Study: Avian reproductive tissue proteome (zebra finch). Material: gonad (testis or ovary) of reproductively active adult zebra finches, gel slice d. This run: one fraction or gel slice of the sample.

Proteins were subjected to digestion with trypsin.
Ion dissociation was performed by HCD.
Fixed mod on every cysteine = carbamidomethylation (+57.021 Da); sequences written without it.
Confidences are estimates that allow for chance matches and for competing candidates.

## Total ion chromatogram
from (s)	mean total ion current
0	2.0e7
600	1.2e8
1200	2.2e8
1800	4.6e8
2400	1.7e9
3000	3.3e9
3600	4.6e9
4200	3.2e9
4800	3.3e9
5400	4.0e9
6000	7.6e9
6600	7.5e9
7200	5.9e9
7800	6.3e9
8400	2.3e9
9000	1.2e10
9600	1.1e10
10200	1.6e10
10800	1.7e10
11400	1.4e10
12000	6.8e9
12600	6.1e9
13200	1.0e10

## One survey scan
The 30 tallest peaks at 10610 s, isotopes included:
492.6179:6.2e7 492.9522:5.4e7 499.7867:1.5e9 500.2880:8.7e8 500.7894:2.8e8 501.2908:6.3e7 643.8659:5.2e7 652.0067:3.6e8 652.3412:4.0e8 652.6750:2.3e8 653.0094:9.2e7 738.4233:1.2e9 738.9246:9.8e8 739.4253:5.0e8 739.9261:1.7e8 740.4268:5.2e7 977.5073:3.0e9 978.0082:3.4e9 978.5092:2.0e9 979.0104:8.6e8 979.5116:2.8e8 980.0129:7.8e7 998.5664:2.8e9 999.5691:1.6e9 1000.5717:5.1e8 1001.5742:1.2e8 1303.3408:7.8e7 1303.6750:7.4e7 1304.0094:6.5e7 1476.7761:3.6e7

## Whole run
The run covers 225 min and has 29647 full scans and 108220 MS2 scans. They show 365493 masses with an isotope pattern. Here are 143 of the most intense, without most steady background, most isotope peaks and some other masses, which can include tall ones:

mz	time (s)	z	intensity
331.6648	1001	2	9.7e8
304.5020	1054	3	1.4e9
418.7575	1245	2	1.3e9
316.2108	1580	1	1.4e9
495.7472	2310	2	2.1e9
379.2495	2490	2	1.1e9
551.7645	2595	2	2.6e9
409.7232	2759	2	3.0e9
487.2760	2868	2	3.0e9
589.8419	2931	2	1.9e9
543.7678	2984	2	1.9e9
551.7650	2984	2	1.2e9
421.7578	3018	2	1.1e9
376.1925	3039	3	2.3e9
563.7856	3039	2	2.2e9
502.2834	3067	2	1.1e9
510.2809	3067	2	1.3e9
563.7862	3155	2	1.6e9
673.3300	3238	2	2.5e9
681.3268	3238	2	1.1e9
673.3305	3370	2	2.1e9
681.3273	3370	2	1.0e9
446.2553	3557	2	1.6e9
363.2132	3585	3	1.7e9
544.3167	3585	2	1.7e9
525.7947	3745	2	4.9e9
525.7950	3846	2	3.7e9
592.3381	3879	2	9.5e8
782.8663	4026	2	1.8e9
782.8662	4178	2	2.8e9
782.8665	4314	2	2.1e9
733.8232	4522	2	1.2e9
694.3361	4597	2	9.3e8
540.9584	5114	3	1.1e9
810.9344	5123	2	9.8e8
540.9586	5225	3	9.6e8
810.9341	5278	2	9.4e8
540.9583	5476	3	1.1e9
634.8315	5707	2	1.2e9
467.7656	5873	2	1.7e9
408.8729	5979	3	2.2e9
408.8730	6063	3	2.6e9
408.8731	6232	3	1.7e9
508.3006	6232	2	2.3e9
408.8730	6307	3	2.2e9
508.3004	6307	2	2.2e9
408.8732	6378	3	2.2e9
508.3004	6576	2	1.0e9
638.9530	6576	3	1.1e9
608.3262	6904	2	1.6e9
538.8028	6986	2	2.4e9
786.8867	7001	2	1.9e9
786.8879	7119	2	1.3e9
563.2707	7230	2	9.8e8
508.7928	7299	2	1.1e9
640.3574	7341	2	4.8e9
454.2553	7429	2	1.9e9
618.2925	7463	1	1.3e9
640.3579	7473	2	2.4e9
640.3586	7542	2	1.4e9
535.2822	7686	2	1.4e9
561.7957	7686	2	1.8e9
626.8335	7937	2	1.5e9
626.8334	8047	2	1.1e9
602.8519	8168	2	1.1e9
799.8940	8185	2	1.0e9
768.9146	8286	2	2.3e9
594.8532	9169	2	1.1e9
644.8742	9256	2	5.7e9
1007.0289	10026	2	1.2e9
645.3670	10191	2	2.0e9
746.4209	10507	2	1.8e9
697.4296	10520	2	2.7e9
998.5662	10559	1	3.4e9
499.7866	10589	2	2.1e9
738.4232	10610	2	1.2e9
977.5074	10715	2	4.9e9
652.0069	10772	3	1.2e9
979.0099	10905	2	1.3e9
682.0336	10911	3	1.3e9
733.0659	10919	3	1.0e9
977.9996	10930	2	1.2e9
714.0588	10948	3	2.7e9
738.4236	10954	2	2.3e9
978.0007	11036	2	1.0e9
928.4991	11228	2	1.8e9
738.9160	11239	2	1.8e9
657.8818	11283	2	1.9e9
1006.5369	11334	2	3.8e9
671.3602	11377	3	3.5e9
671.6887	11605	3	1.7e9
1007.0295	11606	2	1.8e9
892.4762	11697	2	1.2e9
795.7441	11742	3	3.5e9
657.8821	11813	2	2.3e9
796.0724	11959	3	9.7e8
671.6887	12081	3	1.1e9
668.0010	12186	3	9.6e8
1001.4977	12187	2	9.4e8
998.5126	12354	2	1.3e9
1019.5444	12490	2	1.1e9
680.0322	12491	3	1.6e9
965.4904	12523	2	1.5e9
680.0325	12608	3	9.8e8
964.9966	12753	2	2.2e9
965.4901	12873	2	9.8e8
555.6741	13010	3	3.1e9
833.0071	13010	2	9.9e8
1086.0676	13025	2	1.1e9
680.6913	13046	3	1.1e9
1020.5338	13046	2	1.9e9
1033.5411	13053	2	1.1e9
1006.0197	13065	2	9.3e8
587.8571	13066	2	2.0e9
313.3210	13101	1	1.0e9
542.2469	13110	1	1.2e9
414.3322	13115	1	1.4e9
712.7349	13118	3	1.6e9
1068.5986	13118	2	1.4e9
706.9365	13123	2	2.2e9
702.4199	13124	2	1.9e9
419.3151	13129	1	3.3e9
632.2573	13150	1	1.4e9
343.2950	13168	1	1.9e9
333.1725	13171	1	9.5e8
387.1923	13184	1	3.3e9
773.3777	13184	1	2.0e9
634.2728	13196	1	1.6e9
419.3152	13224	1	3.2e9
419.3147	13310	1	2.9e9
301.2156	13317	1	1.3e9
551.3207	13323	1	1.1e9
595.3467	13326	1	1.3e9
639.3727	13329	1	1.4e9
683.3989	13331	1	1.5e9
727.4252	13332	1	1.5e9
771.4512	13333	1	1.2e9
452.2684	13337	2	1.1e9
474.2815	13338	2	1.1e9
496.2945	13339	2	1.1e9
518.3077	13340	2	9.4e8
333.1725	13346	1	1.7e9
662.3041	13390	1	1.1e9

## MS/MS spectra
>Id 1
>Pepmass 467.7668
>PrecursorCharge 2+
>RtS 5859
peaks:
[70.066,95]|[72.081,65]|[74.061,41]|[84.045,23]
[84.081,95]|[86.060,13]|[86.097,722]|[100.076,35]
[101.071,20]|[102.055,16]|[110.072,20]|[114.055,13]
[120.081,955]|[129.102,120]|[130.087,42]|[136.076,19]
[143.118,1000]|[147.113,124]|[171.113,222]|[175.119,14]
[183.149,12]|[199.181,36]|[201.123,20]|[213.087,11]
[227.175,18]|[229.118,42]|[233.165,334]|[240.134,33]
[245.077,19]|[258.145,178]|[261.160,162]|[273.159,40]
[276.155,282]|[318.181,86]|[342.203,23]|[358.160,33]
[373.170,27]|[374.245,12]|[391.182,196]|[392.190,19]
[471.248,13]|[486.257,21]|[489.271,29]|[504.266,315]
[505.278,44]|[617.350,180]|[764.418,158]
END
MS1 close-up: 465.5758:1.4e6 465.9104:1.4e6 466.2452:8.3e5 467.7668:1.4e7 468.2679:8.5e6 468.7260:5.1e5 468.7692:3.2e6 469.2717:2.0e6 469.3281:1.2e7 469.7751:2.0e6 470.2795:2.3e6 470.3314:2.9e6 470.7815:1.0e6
Annotation: 147.11 [y1 +K], 276.16 [y2 +E], 391.18 [y3 +D], 504.27 [y4 +I], 617.35 [y5 +I], 764.42 [y6 +F], 171.11 [b2 +GL], 318.18 [b3 +F], 129.10 [y1-H2O], 130.09 [y1-NH3], 258.15 [y2-H2O], 373.17 [y3-H2O], 486.26 [y4-H2O], 143.12 [a2], 199.18 [int. II-CO], 201.12 [int. ID-CO], 227.18 [int. II], 229.12 [int. ID], 233.17 [int. LF-CO], 245.08 [int. DE], 261.16 [int. LF], 342.20 [int. IID], 358.16 [int. IDE], 374.25 [int. LFI], 471.25 [int. IIDE], 489.27 [int. FIID], 84.05 [E-H2O immonium], 84.08 [K-NH3 immonium], 86.10 [L/I immonium], 102.06 [E immonium], 120.08 [F immonium]
Best match: GLFIIDEK
Assignment confidence: 0.99
Source protein: Peroxiredoxin-1 (PRDX1, H0ZCB9)

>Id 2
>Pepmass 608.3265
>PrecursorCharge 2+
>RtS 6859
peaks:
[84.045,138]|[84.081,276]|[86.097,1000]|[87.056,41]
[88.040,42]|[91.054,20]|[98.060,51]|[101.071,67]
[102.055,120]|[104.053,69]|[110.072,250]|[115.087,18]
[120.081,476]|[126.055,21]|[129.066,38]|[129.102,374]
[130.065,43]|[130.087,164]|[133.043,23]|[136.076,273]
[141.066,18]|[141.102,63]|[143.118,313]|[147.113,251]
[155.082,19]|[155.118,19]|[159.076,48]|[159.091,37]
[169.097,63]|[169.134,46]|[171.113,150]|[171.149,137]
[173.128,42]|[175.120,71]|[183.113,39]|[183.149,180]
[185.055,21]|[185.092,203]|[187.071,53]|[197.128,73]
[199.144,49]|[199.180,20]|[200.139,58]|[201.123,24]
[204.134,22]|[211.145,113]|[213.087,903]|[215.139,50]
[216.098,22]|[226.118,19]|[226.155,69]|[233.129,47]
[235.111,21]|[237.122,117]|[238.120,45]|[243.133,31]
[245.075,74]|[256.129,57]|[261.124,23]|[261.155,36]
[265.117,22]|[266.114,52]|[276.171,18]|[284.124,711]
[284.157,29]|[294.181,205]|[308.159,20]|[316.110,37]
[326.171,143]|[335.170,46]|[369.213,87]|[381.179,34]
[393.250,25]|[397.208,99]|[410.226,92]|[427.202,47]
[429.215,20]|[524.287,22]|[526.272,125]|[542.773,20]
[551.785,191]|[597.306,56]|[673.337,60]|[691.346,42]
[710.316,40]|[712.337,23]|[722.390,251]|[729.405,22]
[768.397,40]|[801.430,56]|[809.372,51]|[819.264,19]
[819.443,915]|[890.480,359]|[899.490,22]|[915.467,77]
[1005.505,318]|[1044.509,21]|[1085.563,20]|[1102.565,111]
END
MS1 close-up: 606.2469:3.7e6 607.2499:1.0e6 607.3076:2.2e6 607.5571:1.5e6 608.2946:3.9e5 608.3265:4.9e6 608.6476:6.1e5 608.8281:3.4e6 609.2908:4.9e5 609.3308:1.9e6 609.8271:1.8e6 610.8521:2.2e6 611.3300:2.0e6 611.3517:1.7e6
Annotation: 147.11 [y1 +K], 294.18 [y2 +F], 393.25 [y3 +V], 524.29 [y4 +M], 722.39 [y6 +PT], 819.44 [y7 +P], 410.23 [y7^2], 890.48 [y8 +A], 1005.51 [y9 +D], 1102.57 [y10 +P], 551.79 [y10^2], 211.15 [b2 +IP], 326.17 [b3 +D], 397.21 [b4 +A], 129.10 [y1-H2O], 130.09 [y1-NH3], 276.17 [y2-H2O], 801.43 [y7-H2O], 542.77 [y10-H2O^2], 308.16 [b3-H2O], 183.15 [a2], 369.21 [a4], 141.10 [int. AP-CO], 159.08 [int. DA-CO], 169.10 [int. AP], 185.09 [int. PD-CO], 187.07 [int. DA], 213.09 [int. PD], 284.12 [int. PDA], 381.18 [int. PDAP], 427.20 [int. PPTM], 429.22 [int. PTMV], 526.27 [int. PPTMV], 673.34 [int. PPTMVF], 84.08 [K-NH3 immonium], 86.10 [L/I immonium], 88.04 [D immonium], 104.05 [M immonium], 120.08 [F immonium]
Best match: IPDAPPTMVFK
Assignment confidence: 0.99
Source protein: Transgelin (TAGLN, B5FXC3)

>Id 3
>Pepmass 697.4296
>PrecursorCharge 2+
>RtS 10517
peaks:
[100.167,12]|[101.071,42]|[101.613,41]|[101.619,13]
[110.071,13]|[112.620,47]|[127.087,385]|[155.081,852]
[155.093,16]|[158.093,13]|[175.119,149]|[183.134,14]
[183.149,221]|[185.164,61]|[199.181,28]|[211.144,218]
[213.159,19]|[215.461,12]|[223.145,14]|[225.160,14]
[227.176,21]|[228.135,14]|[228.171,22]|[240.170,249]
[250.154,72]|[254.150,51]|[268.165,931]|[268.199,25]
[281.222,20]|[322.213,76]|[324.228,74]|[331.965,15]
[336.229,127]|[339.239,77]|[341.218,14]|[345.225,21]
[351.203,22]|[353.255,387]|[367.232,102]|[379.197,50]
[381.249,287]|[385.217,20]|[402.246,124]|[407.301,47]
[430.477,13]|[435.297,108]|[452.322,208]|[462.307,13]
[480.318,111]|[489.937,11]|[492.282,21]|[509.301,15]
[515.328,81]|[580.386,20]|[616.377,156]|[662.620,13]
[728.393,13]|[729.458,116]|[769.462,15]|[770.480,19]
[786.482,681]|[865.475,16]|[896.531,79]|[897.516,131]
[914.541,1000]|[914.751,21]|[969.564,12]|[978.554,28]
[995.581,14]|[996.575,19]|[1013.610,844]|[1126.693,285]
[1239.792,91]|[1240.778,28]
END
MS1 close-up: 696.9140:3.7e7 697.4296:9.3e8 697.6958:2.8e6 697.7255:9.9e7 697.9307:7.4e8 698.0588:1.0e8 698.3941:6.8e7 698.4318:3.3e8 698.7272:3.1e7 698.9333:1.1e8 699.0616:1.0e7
Annotation: 175.12 [y1 +R], 345.23 [y3 +GL], 402.25 [y4 +G], 515.33 [y5 +L], 616.38 [y6 +T], 729.46 [y7 +L], 786.48 [y8 +G], 914.54 [y9 +Q], 1013.61 [y10 +V], 1126.69 [y11 +L], 155.08 [b2 +GP], 268.17 [b3 +L], 381.25 [b4 +L], 480.32 [b5 +V], 158.09 [y1-NH3], 385.22 [y4-NH3], 769.46 [y8-NH3], 896.53 [y9-H2O], 897.52 [y9-NH3], 996.58 [y10-NH3], 250.15 [b3-H2O], 462.31 [b5-H2O], 127.09 [a2], 240.17 [a3], 353.26 [a4], 452.32 [a5], 183.15 [int. PL-CO], 185.16 [int. LV-CO], 199.18 [int. LL-CO], 211.14 [int. PL], 213.16 [int. LV], 227.18 [int. LL], 228.14 [int. VQ], 324.23 [int. PLL], 341.22 [int. LVQ], 101.07 [Q immonium]
Best match: GPLLVQGLTLGGLR
Assignment confidence: 0.99
Source protein: Profilin (PFN1, A0A674GL26)

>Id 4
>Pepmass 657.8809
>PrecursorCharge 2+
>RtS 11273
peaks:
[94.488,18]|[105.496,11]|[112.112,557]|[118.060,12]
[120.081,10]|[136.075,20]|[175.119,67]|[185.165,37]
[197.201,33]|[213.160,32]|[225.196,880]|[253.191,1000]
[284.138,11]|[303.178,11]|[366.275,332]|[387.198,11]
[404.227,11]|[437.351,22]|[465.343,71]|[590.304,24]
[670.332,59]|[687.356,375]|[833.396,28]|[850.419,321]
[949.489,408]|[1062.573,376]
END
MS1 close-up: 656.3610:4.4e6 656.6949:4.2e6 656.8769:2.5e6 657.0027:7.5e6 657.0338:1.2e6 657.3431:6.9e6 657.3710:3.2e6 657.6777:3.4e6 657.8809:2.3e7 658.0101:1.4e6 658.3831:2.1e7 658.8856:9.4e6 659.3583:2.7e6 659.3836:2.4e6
Annotation: 175.12 [y1 +R], 303.18 [y2 +Q], 404.23 [y3 +T], 590.30 [y4 +W], 687.36 [y5 +P], 850.42 [y6 +Y], 949.49 [y7 +V], 1062.57 [y8 +I], 253.19 [b2 +[Delta:H(2)C(2)]-LL], 366.28 [b3 +I], 465.34 [b4 +V], 387.20 [y3-NH3], 670.33 [y5-NH3], 833.40 [y6-NH3], 112.11 [a1], 225.20 [a2], 437.35 [a4], 185.17 [int. IV-CO], 213.16 [int. IV], 284.14 [int. PW], 136.08 [Y immonium]
Best match: [Delta:H(2)C(2)]-LLIVYPWTQR
Assignment confidence: 0.85
Source protein: Hemoglobin subunit beta (B5G106) (or a close relative)

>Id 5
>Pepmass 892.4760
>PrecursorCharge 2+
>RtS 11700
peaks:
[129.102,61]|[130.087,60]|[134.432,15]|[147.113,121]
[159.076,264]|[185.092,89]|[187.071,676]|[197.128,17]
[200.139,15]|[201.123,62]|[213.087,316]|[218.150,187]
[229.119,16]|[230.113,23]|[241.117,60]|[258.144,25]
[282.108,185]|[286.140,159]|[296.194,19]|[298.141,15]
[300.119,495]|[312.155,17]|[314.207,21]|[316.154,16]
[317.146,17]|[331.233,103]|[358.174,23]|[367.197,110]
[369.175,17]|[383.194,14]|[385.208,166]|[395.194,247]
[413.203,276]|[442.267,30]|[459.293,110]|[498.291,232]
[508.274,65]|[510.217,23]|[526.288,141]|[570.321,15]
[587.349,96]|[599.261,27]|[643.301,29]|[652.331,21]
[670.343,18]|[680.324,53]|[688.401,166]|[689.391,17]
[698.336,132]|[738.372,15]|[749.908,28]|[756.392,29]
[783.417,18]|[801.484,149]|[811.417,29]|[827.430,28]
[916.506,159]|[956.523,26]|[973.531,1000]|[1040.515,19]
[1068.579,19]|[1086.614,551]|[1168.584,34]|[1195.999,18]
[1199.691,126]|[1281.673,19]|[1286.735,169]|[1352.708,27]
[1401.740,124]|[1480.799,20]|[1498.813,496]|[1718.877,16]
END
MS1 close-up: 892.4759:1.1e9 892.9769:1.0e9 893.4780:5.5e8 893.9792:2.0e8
Annotation: 147.11 [y1 +K], 218.15 [y2 +A], 331.23 [y3 +L], 459.29 [y4 +Q], 587.35 [y5 +Q], 688.40 [y6 +T], 801.48 [y7 +L], 916.51 [y8 +D], 973.53 [y9 +G], 1086.61 [y10 +L], 1199.69 [y11 +L], 1286.74 [y12 +S], 1401.74 [y13 +D], 1498.81 [y14 +P], 749.91 [y14^2], 187.07 [b2 +DA], 286.14 [b3 +V], 383.19 [b4 +P], 698.34 [b7 +DSL], 811.42 [b8 +L], 129.10 [y1-H2O], 130.09 [y1-NH3], 200.14 [y2-H2O], 201.12 [y2-NH3], 314.21 [y3-NH3], 442.27 [y4-NH3], 570.32 [y5-NH3], 1480.80 [y14-H2O], 680.32 [b7-H2O], 159.08 [a2], 258.14 [a3], 670.34 [a7], 185.09 [int. PD-CO], 197.13 [int. VP], 213.09 [int. PD], 229.12 [int. DL], 230.11 [int. TQ], 282.11 [int. PDS-H2O], 300.12 [int. PDS], 312.16 [int. VPD], 358.17 [int. TQQ], 413.20 [int. PDSL], 526.29 [int. PDSLL]
Best match: DAVPDSLLGDLTQQLAK
Assignment confidence: 0.99
Source protein: Macrophage migration inhibitory factor (B5FYD1)

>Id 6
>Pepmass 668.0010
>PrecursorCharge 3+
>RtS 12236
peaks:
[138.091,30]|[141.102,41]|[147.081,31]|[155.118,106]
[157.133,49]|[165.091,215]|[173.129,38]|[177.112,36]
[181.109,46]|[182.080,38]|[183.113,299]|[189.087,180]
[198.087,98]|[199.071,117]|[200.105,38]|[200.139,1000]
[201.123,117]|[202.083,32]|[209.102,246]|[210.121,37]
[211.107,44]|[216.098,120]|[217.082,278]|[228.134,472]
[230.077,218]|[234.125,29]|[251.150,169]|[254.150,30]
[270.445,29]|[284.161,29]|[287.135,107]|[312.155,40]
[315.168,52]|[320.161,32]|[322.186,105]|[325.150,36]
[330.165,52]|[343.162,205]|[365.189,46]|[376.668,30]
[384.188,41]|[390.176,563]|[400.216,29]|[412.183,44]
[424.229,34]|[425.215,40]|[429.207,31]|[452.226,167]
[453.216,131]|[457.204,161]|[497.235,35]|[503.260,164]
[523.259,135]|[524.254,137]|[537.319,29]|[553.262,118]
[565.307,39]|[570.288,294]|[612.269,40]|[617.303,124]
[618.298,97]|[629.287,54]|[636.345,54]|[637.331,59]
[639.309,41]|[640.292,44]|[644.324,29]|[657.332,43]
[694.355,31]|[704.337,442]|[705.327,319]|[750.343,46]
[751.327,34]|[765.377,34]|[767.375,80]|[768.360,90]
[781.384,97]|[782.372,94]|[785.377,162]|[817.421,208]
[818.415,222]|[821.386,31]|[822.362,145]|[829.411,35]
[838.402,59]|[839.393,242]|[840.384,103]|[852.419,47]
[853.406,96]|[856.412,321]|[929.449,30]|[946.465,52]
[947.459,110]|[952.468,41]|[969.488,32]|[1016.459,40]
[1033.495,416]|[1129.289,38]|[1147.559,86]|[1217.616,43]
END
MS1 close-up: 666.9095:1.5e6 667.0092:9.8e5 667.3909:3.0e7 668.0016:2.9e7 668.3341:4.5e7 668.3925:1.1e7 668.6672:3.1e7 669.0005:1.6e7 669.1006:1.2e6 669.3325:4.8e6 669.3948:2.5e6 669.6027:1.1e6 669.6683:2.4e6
Annotation: 182.08 [y1 +Y], 390.18 [y3 +HA], 503.26 [y4 +L], 617.30 [y5 +N], 704.34 [y6 +S], 817.42 [y7 +L], 946.47 [y8 +E], 1033.50 [y9 +S], 1217.62 [y11 +AL], 228.13 [b2 +NL], 343.16 [b3 +D], 457.20 [b4 +N], 570.29 [b5 +L], 785.38 [b7 +SQ], 856.41 [b8 +A], 969.49 [b9 +L], 1016.46 [y9-NH3], 210.12 [b2-H2O], 211.11 [b2-NH3], 325.15 [b3-H2O], 553.26 [b5-NH3], 639.31 [b6-H2O], 640.29 [b6-NH3], 767.38 [b7-H2O], 768.36 [b7-NH3], 838.40 [b8-H2O], 839.39 [b8-NH3], 952.47 [b9-NH3], 200.14 [a2], 315.17 [a3], 429.21 [a4], 173.13 [int. LS-CO], 181.11 [int. HA-CO], 183.11 [int. LS-H2O], 189.09 [int. SE-CO], 198.09 [int. SQ-H2O], 199.07 [int. SE-H2O], 201.12 [int. LS], 202.08 [int. SN], 209.10 [int. HA], 216.10 [int. SQ], 217.08 [int. SE], 230.08 [int. DN], 251.15 [int. LH], 287.14 [int. SQA], 312.16 [int. LSE-H2O], 322.19 [int. LHA], 330.17 [int. LSE], 400.22 [int. LSQA], 452.23 [int. SNLH]
Best match: NLDNLSQALSELSNLHAY
Assignment confidence: 0.99
Source protein: Hemoglobin alpha, subunit D (HBAD, B5FXM1) (or a close relative)

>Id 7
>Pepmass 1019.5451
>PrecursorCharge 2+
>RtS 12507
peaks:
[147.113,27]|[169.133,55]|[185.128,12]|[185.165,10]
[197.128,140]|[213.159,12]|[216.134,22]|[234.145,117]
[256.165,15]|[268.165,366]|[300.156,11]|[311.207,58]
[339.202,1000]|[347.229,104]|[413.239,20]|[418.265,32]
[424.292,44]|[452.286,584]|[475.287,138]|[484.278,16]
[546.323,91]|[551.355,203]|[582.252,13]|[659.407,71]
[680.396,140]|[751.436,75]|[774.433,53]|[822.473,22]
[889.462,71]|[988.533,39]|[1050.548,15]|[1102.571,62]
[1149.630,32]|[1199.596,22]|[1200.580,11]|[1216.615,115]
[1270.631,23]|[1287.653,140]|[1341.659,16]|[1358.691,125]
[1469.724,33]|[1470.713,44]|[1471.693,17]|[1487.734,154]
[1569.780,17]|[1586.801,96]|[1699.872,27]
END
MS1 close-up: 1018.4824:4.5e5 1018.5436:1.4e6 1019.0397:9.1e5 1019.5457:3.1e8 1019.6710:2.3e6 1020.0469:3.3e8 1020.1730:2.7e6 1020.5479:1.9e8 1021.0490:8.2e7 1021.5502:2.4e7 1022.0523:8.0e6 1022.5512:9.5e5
Annotation: 147.11 [y1 +K], 234.15 [y2 +S], 347.23 [y3 +L], 418.27 [y4 +A], 475.29 [y5 +G], 546.32 [y6 +A], 659.41 [y7 +L], 774.43 [y8 +D], 889.46 [y9 +D], 988.53 [y10 +V], 1102.57 [y11 +N], 1216.62 [y12 +N], 1287.65 [y13 +A], 1358.69 [y14 +A], 1487.73 [y15 +E], 1586.80 [y16 +V], 1699.87 [y17 +L], 197.13 [b2 +[Delta:H(2)C(2)]-VA], 268.17 [b3 +A], 339.20 [b4 +A], 452.29 [b5 +L], 551.36 [b6 +V], 680.40 [b7 +E], 751.44 [b8 +A], 822.47 [b9 +A], 1050.55 [b11 +NN], 1149.63 [b12 +V], 216.13 [y2-H2O], 1199.60 [y12-NH3], 1270.63 [y13-NH3], 1341.66 [y14-NH3], 1469.72 [y15-H2O], 1470.71 [y15-NH3], 1569.78 [y16-NH3], 169.13 [a2], 311.21 [a4], 424.29 [a5], 185.13 [int. AL], 185.17 [int. LV-CO], 213.16 [int. LV], 256.17 [int. AAL], 300.16 [int. VEA], 413.24 [int. ALVE]
Best match: [Delta:H(2)C(2)]-VAAALVEAANNVDDLAGALSK
Assignment confidence: 0.90
Source protein: Hemoglobin alpha, subunit A (HBAA, B5G3P7) (or a close relative)

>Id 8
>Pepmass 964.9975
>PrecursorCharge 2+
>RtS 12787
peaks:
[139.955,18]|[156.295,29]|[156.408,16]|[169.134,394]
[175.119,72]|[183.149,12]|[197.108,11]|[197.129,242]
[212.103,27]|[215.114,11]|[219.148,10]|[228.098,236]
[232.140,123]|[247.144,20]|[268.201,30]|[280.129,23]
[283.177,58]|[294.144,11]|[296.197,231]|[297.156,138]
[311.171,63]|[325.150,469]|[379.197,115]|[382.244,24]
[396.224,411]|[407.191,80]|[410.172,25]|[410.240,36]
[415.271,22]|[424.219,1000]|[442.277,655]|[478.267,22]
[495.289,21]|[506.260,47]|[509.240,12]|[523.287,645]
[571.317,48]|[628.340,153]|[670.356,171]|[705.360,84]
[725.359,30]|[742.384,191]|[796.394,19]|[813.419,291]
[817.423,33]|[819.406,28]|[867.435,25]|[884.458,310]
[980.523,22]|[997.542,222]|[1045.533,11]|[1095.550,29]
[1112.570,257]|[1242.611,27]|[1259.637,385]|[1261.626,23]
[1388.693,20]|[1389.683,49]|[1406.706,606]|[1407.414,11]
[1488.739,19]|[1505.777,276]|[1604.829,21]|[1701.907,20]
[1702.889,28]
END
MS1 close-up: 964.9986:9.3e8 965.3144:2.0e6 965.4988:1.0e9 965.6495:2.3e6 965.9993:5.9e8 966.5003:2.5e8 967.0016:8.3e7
Annotation: 175.12 [y1 +R], 232.14 [y2 +G], 442.28 [y4 +PL], 571.32 [y5 +E], 628.34 [y6 +G], 742.38 [y7 +N], 813.42 [y8 +A], 884.46 [y9 +A], 997.54 [y10 +I], 1112.57 [y11 +D], 1259.64 [y12 +F], 1406.71 [y13 +F], 1505.78 [y14 +V], 1604.83 [y15 +V], 1701.91 [y16 +P], 228.10 [b2 +[Acetyl]-AN], 325.15 [b3 +P], 424.22 [b4 +V], 523.29 [b5 +V], 670.36 [b6 +F], 817.42 [b7 +F], 1045.53 [b9 +DI], 215.11 [y2-NH3], 725.36 [y7-NH3], 796.39 [y8-NH3], 867.44 [y9-NH3], 980.52 [y10-NH3], 1095.55 [y11-NH3], 1242.61 [y12-NH3], 1388.69 [y13-H2O], 1389.68 [y13-NH3], 1488.74 [y14-NH3], 407.19 [b4-NH3], 506.26 [b5-NH3], 297.16 [a3], 396.22 [a4], 495.29 [a5], 169.13 [int. PV-CO], 197.13 [int. PV], 212.10 [int. NP], 219.15 [int. VF-CO], 247.14 [int. VF], 296.20 [int. PVV], 311.17 [int. NPV], 410.17 [int. FFD], 410.24 [int. NPVV], 509.24 [int. VFFD], 705.36 [int. PVVFFD]
Best match: [Acetyl]-ANPVVFFDIAANGEPLGR
Assignment confidence: 0.99
Source protein: Peptidyl-prolyl cis-trans isomerase (PPIA, B5G3G8)

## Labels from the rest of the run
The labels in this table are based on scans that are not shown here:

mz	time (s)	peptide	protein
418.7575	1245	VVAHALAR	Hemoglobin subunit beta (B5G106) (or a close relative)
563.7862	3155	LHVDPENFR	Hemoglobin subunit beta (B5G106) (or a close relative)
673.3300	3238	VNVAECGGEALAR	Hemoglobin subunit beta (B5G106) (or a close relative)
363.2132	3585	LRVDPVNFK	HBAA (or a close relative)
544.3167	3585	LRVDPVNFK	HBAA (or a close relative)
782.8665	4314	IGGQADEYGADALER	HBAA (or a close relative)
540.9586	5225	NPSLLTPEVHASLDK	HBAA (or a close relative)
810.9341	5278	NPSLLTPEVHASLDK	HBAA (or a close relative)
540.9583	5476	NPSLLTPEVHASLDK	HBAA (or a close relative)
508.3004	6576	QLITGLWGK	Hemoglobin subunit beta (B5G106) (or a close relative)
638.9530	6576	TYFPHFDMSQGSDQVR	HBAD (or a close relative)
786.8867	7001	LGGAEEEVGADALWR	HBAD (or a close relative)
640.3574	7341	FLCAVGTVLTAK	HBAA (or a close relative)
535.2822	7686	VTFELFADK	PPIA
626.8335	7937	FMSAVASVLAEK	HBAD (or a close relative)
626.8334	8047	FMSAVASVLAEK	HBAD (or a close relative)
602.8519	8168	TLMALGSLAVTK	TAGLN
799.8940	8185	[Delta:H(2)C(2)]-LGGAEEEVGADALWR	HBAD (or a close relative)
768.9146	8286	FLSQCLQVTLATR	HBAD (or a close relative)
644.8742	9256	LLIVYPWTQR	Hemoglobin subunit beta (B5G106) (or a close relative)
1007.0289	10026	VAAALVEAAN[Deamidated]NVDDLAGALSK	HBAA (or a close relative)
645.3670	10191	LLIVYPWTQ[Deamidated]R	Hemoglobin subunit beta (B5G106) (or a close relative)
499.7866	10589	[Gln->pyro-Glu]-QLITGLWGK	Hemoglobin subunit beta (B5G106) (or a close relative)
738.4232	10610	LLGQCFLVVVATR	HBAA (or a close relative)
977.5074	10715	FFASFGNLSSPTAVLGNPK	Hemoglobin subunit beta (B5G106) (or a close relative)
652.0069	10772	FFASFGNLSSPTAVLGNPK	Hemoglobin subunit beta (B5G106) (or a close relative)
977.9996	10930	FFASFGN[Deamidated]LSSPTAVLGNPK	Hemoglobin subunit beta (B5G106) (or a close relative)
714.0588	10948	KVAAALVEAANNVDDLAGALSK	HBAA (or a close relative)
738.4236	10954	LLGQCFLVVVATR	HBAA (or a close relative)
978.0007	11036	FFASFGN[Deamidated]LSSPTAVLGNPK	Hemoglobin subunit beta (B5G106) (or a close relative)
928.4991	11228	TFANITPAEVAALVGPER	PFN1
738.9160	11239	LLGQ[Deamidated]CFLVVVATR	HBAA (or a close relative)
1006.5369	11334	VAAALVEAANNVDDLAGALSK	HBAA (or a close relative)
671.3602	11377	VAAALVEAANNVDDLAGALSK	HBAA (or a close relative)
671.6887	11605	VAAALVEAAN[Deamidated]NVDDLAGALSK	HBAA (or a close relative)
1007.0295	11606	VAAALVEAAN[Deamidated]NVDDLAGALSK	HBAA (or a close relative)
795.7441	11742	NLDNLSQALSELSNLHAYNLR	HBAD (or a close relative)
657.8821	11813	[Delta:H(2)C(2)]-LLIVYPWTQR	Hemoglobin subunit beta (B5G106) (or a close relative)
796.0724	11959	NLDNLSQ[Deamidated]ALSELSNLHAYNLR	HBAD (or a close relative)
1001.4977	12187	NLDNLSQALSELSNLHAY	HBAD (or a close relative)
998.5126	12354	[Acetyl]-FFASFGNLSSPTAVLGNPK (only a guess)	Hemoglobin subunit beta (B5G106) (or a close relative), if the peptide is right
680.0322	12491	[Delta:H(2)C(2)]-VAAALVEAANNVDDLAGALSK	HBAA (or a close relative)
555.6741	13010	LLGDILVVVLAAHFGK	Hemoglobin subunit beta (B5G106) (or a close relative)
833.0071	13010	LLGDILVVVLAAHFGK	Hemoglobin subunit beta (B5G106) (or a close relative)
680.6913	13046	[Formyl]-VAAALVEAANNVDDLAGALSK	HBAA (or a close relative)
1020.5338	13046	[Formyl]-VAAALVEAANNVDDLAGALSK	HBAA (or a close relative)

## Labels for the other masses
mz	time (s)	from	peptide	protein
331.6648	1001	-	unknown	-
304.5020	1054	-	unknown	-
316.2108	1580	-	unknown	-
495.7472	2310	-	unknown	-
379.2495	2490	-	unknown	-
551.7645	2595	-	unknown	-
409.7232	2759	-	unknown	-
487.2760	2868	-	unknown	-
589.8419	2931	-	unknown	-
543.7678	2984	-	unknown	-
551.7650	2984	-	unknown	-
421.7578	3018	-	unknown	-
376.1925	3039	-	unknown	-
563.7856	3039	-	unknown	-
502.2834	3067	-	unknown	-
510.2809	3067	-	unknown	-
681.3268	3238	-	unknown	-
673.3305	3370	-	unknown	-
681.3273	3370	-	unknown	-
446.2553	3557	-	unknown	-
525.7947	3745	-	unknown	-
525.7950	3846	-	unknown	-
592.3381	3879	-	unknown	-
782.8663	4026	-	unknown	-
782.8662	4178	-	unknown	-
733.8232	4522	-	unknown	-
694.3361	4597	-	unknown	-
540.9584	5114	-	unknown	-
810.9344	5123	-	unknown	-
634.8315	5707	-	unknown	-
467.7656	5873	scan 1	GLFIIDEK	PRDX1
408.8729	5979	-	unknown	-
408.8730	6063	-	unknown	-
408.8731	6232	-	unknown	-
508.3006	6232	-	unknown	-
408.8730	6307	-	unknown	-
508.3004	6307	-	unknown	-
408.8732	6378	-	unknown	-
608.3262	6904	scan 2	IPDAPPTMVFK	TAGLN
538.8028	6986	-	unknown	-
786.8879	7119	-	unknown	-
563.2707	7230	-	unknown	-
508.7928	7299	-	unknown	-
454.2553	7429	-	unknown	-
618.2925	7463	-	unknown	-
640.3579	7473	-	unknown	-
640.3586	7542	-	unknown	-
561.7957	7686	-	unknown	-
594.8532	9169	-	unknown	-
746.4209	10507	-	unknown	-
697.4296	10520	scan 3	GPLLVQGLTLGGLR	PFN1
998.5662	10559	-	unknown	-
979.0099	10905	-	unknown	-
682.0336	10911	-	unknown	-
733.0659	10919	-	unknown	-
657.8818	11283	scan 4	[Delta:H(2)C(2)]-LLIVYPWTQR	Hemoglobin subunit beta (B5G106) (or a close relative)
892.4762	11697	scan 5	DAVPDSLLGDLTQQLAK	Macrophage migration inhibitory factor (B5FYD1)
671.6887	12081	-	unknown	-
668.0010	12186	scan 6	NLDNLSQALSELSNLHAY	HBAD (or a close relative)
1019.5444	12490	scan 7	[Delta:H(2)C(2)]-VAAALVEAANNVDDLAGALSK	HBAA (or a close relative)
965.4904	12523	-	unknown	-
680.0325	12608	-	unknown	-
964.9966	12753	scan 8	[Acetyl]-ANPVVFFDIAANGEPLGR	PPIA
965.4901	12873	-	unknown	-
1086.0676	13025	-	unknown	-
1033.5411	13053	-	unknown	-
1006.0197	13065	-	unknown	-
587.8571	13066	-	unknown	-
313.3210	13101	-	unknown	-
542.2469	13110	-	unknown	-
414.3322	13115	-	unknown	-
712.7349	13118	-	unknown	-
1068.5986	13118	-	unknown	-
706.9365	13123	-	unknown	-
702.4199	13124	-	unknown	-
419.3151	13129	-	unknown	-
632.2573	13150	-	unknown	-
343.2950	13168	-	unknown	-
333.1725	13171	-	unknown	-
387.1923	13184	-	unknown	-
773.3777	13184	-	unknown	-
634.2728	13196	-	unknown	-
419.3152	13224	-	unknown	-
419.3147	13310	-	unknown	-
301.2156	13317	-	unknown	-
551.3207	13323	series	probably an ethoxylated polymer, in a series with steps of C2H4O	-
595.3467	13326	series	probably an ethoxylated polymer, in a series with steps of C2H4O	-
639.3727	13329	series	probably an ethoxylated polymer, in a series with steps of C2H4O	-
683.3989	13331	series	probably an ethoxylated polymer, in a series with steps of C2H4O	-
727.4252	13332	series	probably an ethoxylated polymer, in a series with steps of C2H4O	-
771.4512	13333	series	probably an ethoxylated polymer, in a series with steps of C2H4O	-
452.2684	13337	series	probably an ethoxylated polymer, in a series with steps of C2H4O	-
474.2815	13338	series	probably an ethoxylated polymer, in a series with steps of C2H4O	-
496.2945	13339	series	probably an ethoxylated polymer, in a series with steps of C2H4O	-
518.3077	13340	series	probably an ethoxylated polymer, in a series with steps of C2H4O	-
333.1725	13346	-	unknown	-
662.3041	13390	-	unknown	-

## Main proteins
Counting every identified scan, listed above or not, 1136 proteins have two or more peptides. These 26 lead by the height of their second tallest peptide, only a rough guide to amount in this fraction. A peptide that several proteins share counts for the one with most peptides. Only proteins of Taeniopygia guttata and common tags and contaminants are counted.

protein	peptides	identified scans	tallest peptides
Hemoglobin subunit beta (B5G106)	87	1522	5.7e9 4.9e9 3.1e9
Hemoglobin alpha, subunit A (HBAA, B5G3P7)	104	1319	4.8e9 3.8e9 2.7e9
Hemoglobin alpha, subunit D (HBAD, B5FXM1)	70	764	3.5e9 2.3e9 1.9e9
Profilin (PFN1, A0A674GL26)	22	75	2.7e9 1.8e9 2.7e8
Peptidyl-prolyl cis-trans isomerase (PPIA, B5G3G8)	32	255	2.2e9 1.4e9 1.4e9
Transgelin (TAGLN, B5FXC3)	23	153	1.6e9 1.1e9 7.0e8
Transgelin (LOC100229272, A0A674H2J6)	15	91	8.9e8 8.6e8 5.0e8
Thioredoxin-dependent peroxide reductase, mitochondrial (SFXN4, H0ZLJ2)	15	50	8.0e8 7.2e8 3.2e8
Ubiquitin carboxyl-terminal hydrolase (UCHL1, H0ZEB5)	16	46	8.8e8 6.4e8 6.3e7
Peroxiredoxin-1 (PRDX1, H0ZCB9)	20	95	1.7e9 4.5e8 4.5e8
Putative RAB1B member RAS oncogene family variant 3 (B5FZE1)	12	31	7.2e8 4.3e8 8.4e7
Nucleoside diphosphate kinase (NME2, A0A674GK92)	18	67	4.6e8 4.0e8 3.1e8
Putative fatty acid-binding protein (B5FX90)	16	79	7.4e8 3.8e8 2.8e8
small monomeric GTPase (RAP1B, A0A674H8Y4)	19	48	8.1e8 3.8e8 6.5e7
Trypsin (P00761, Sus scrofa), a common contaminant	12	63	4.7e8 3.6e8 2.3e8
protein deglycase (PARK7, B5G3Z6)	21	56	8.3e8 3.4e8 2.4e8
Destrin, actin depolymerizing factor (DSTN, B5G1W5)	23	82	4.3e8 3.0e8 1.6e8
Apolipoprotein A-I (APOA1, B5G356)	22	61	6.5e8 2.8e8 2.4e8
Albumin (LOC751979, A0A674HGM4)	29	60	3.3e8 2.5e8 7.4e7
10 kDa heat shock protein, mitochondrial (B5G465)	8	44	2.5e8 2.5e8 2.3e8
ADP-ribosylation factor (ARF4, A0A674GZV2)	20	103	2.7e8 2.4e8 2.3e8
Putative ubiquitin-conjugating enzyme E2N (B5G4T0)	12	35	2.5e8 2.4e8 1.7e8
ATP synthase subunit d, mitochondrial (B5G0V9)	7	21	2.8e8 2.4e8 1.9e7
Phosphatidylethanolamine-binding protein 1 (PEBP1, B5G187)	21	87	3.3e8 2.3e8 2.2e8
Peptidyl-prolyl cis-trans isomerase (PPIB, H0ZVH0)	12	36	2.5e8 2.1e8 6.3e7
Fatty acid binding protein 4 (LOC100223994, H0ZN48)	12	52	4.0e8 2.0e8 1.7e8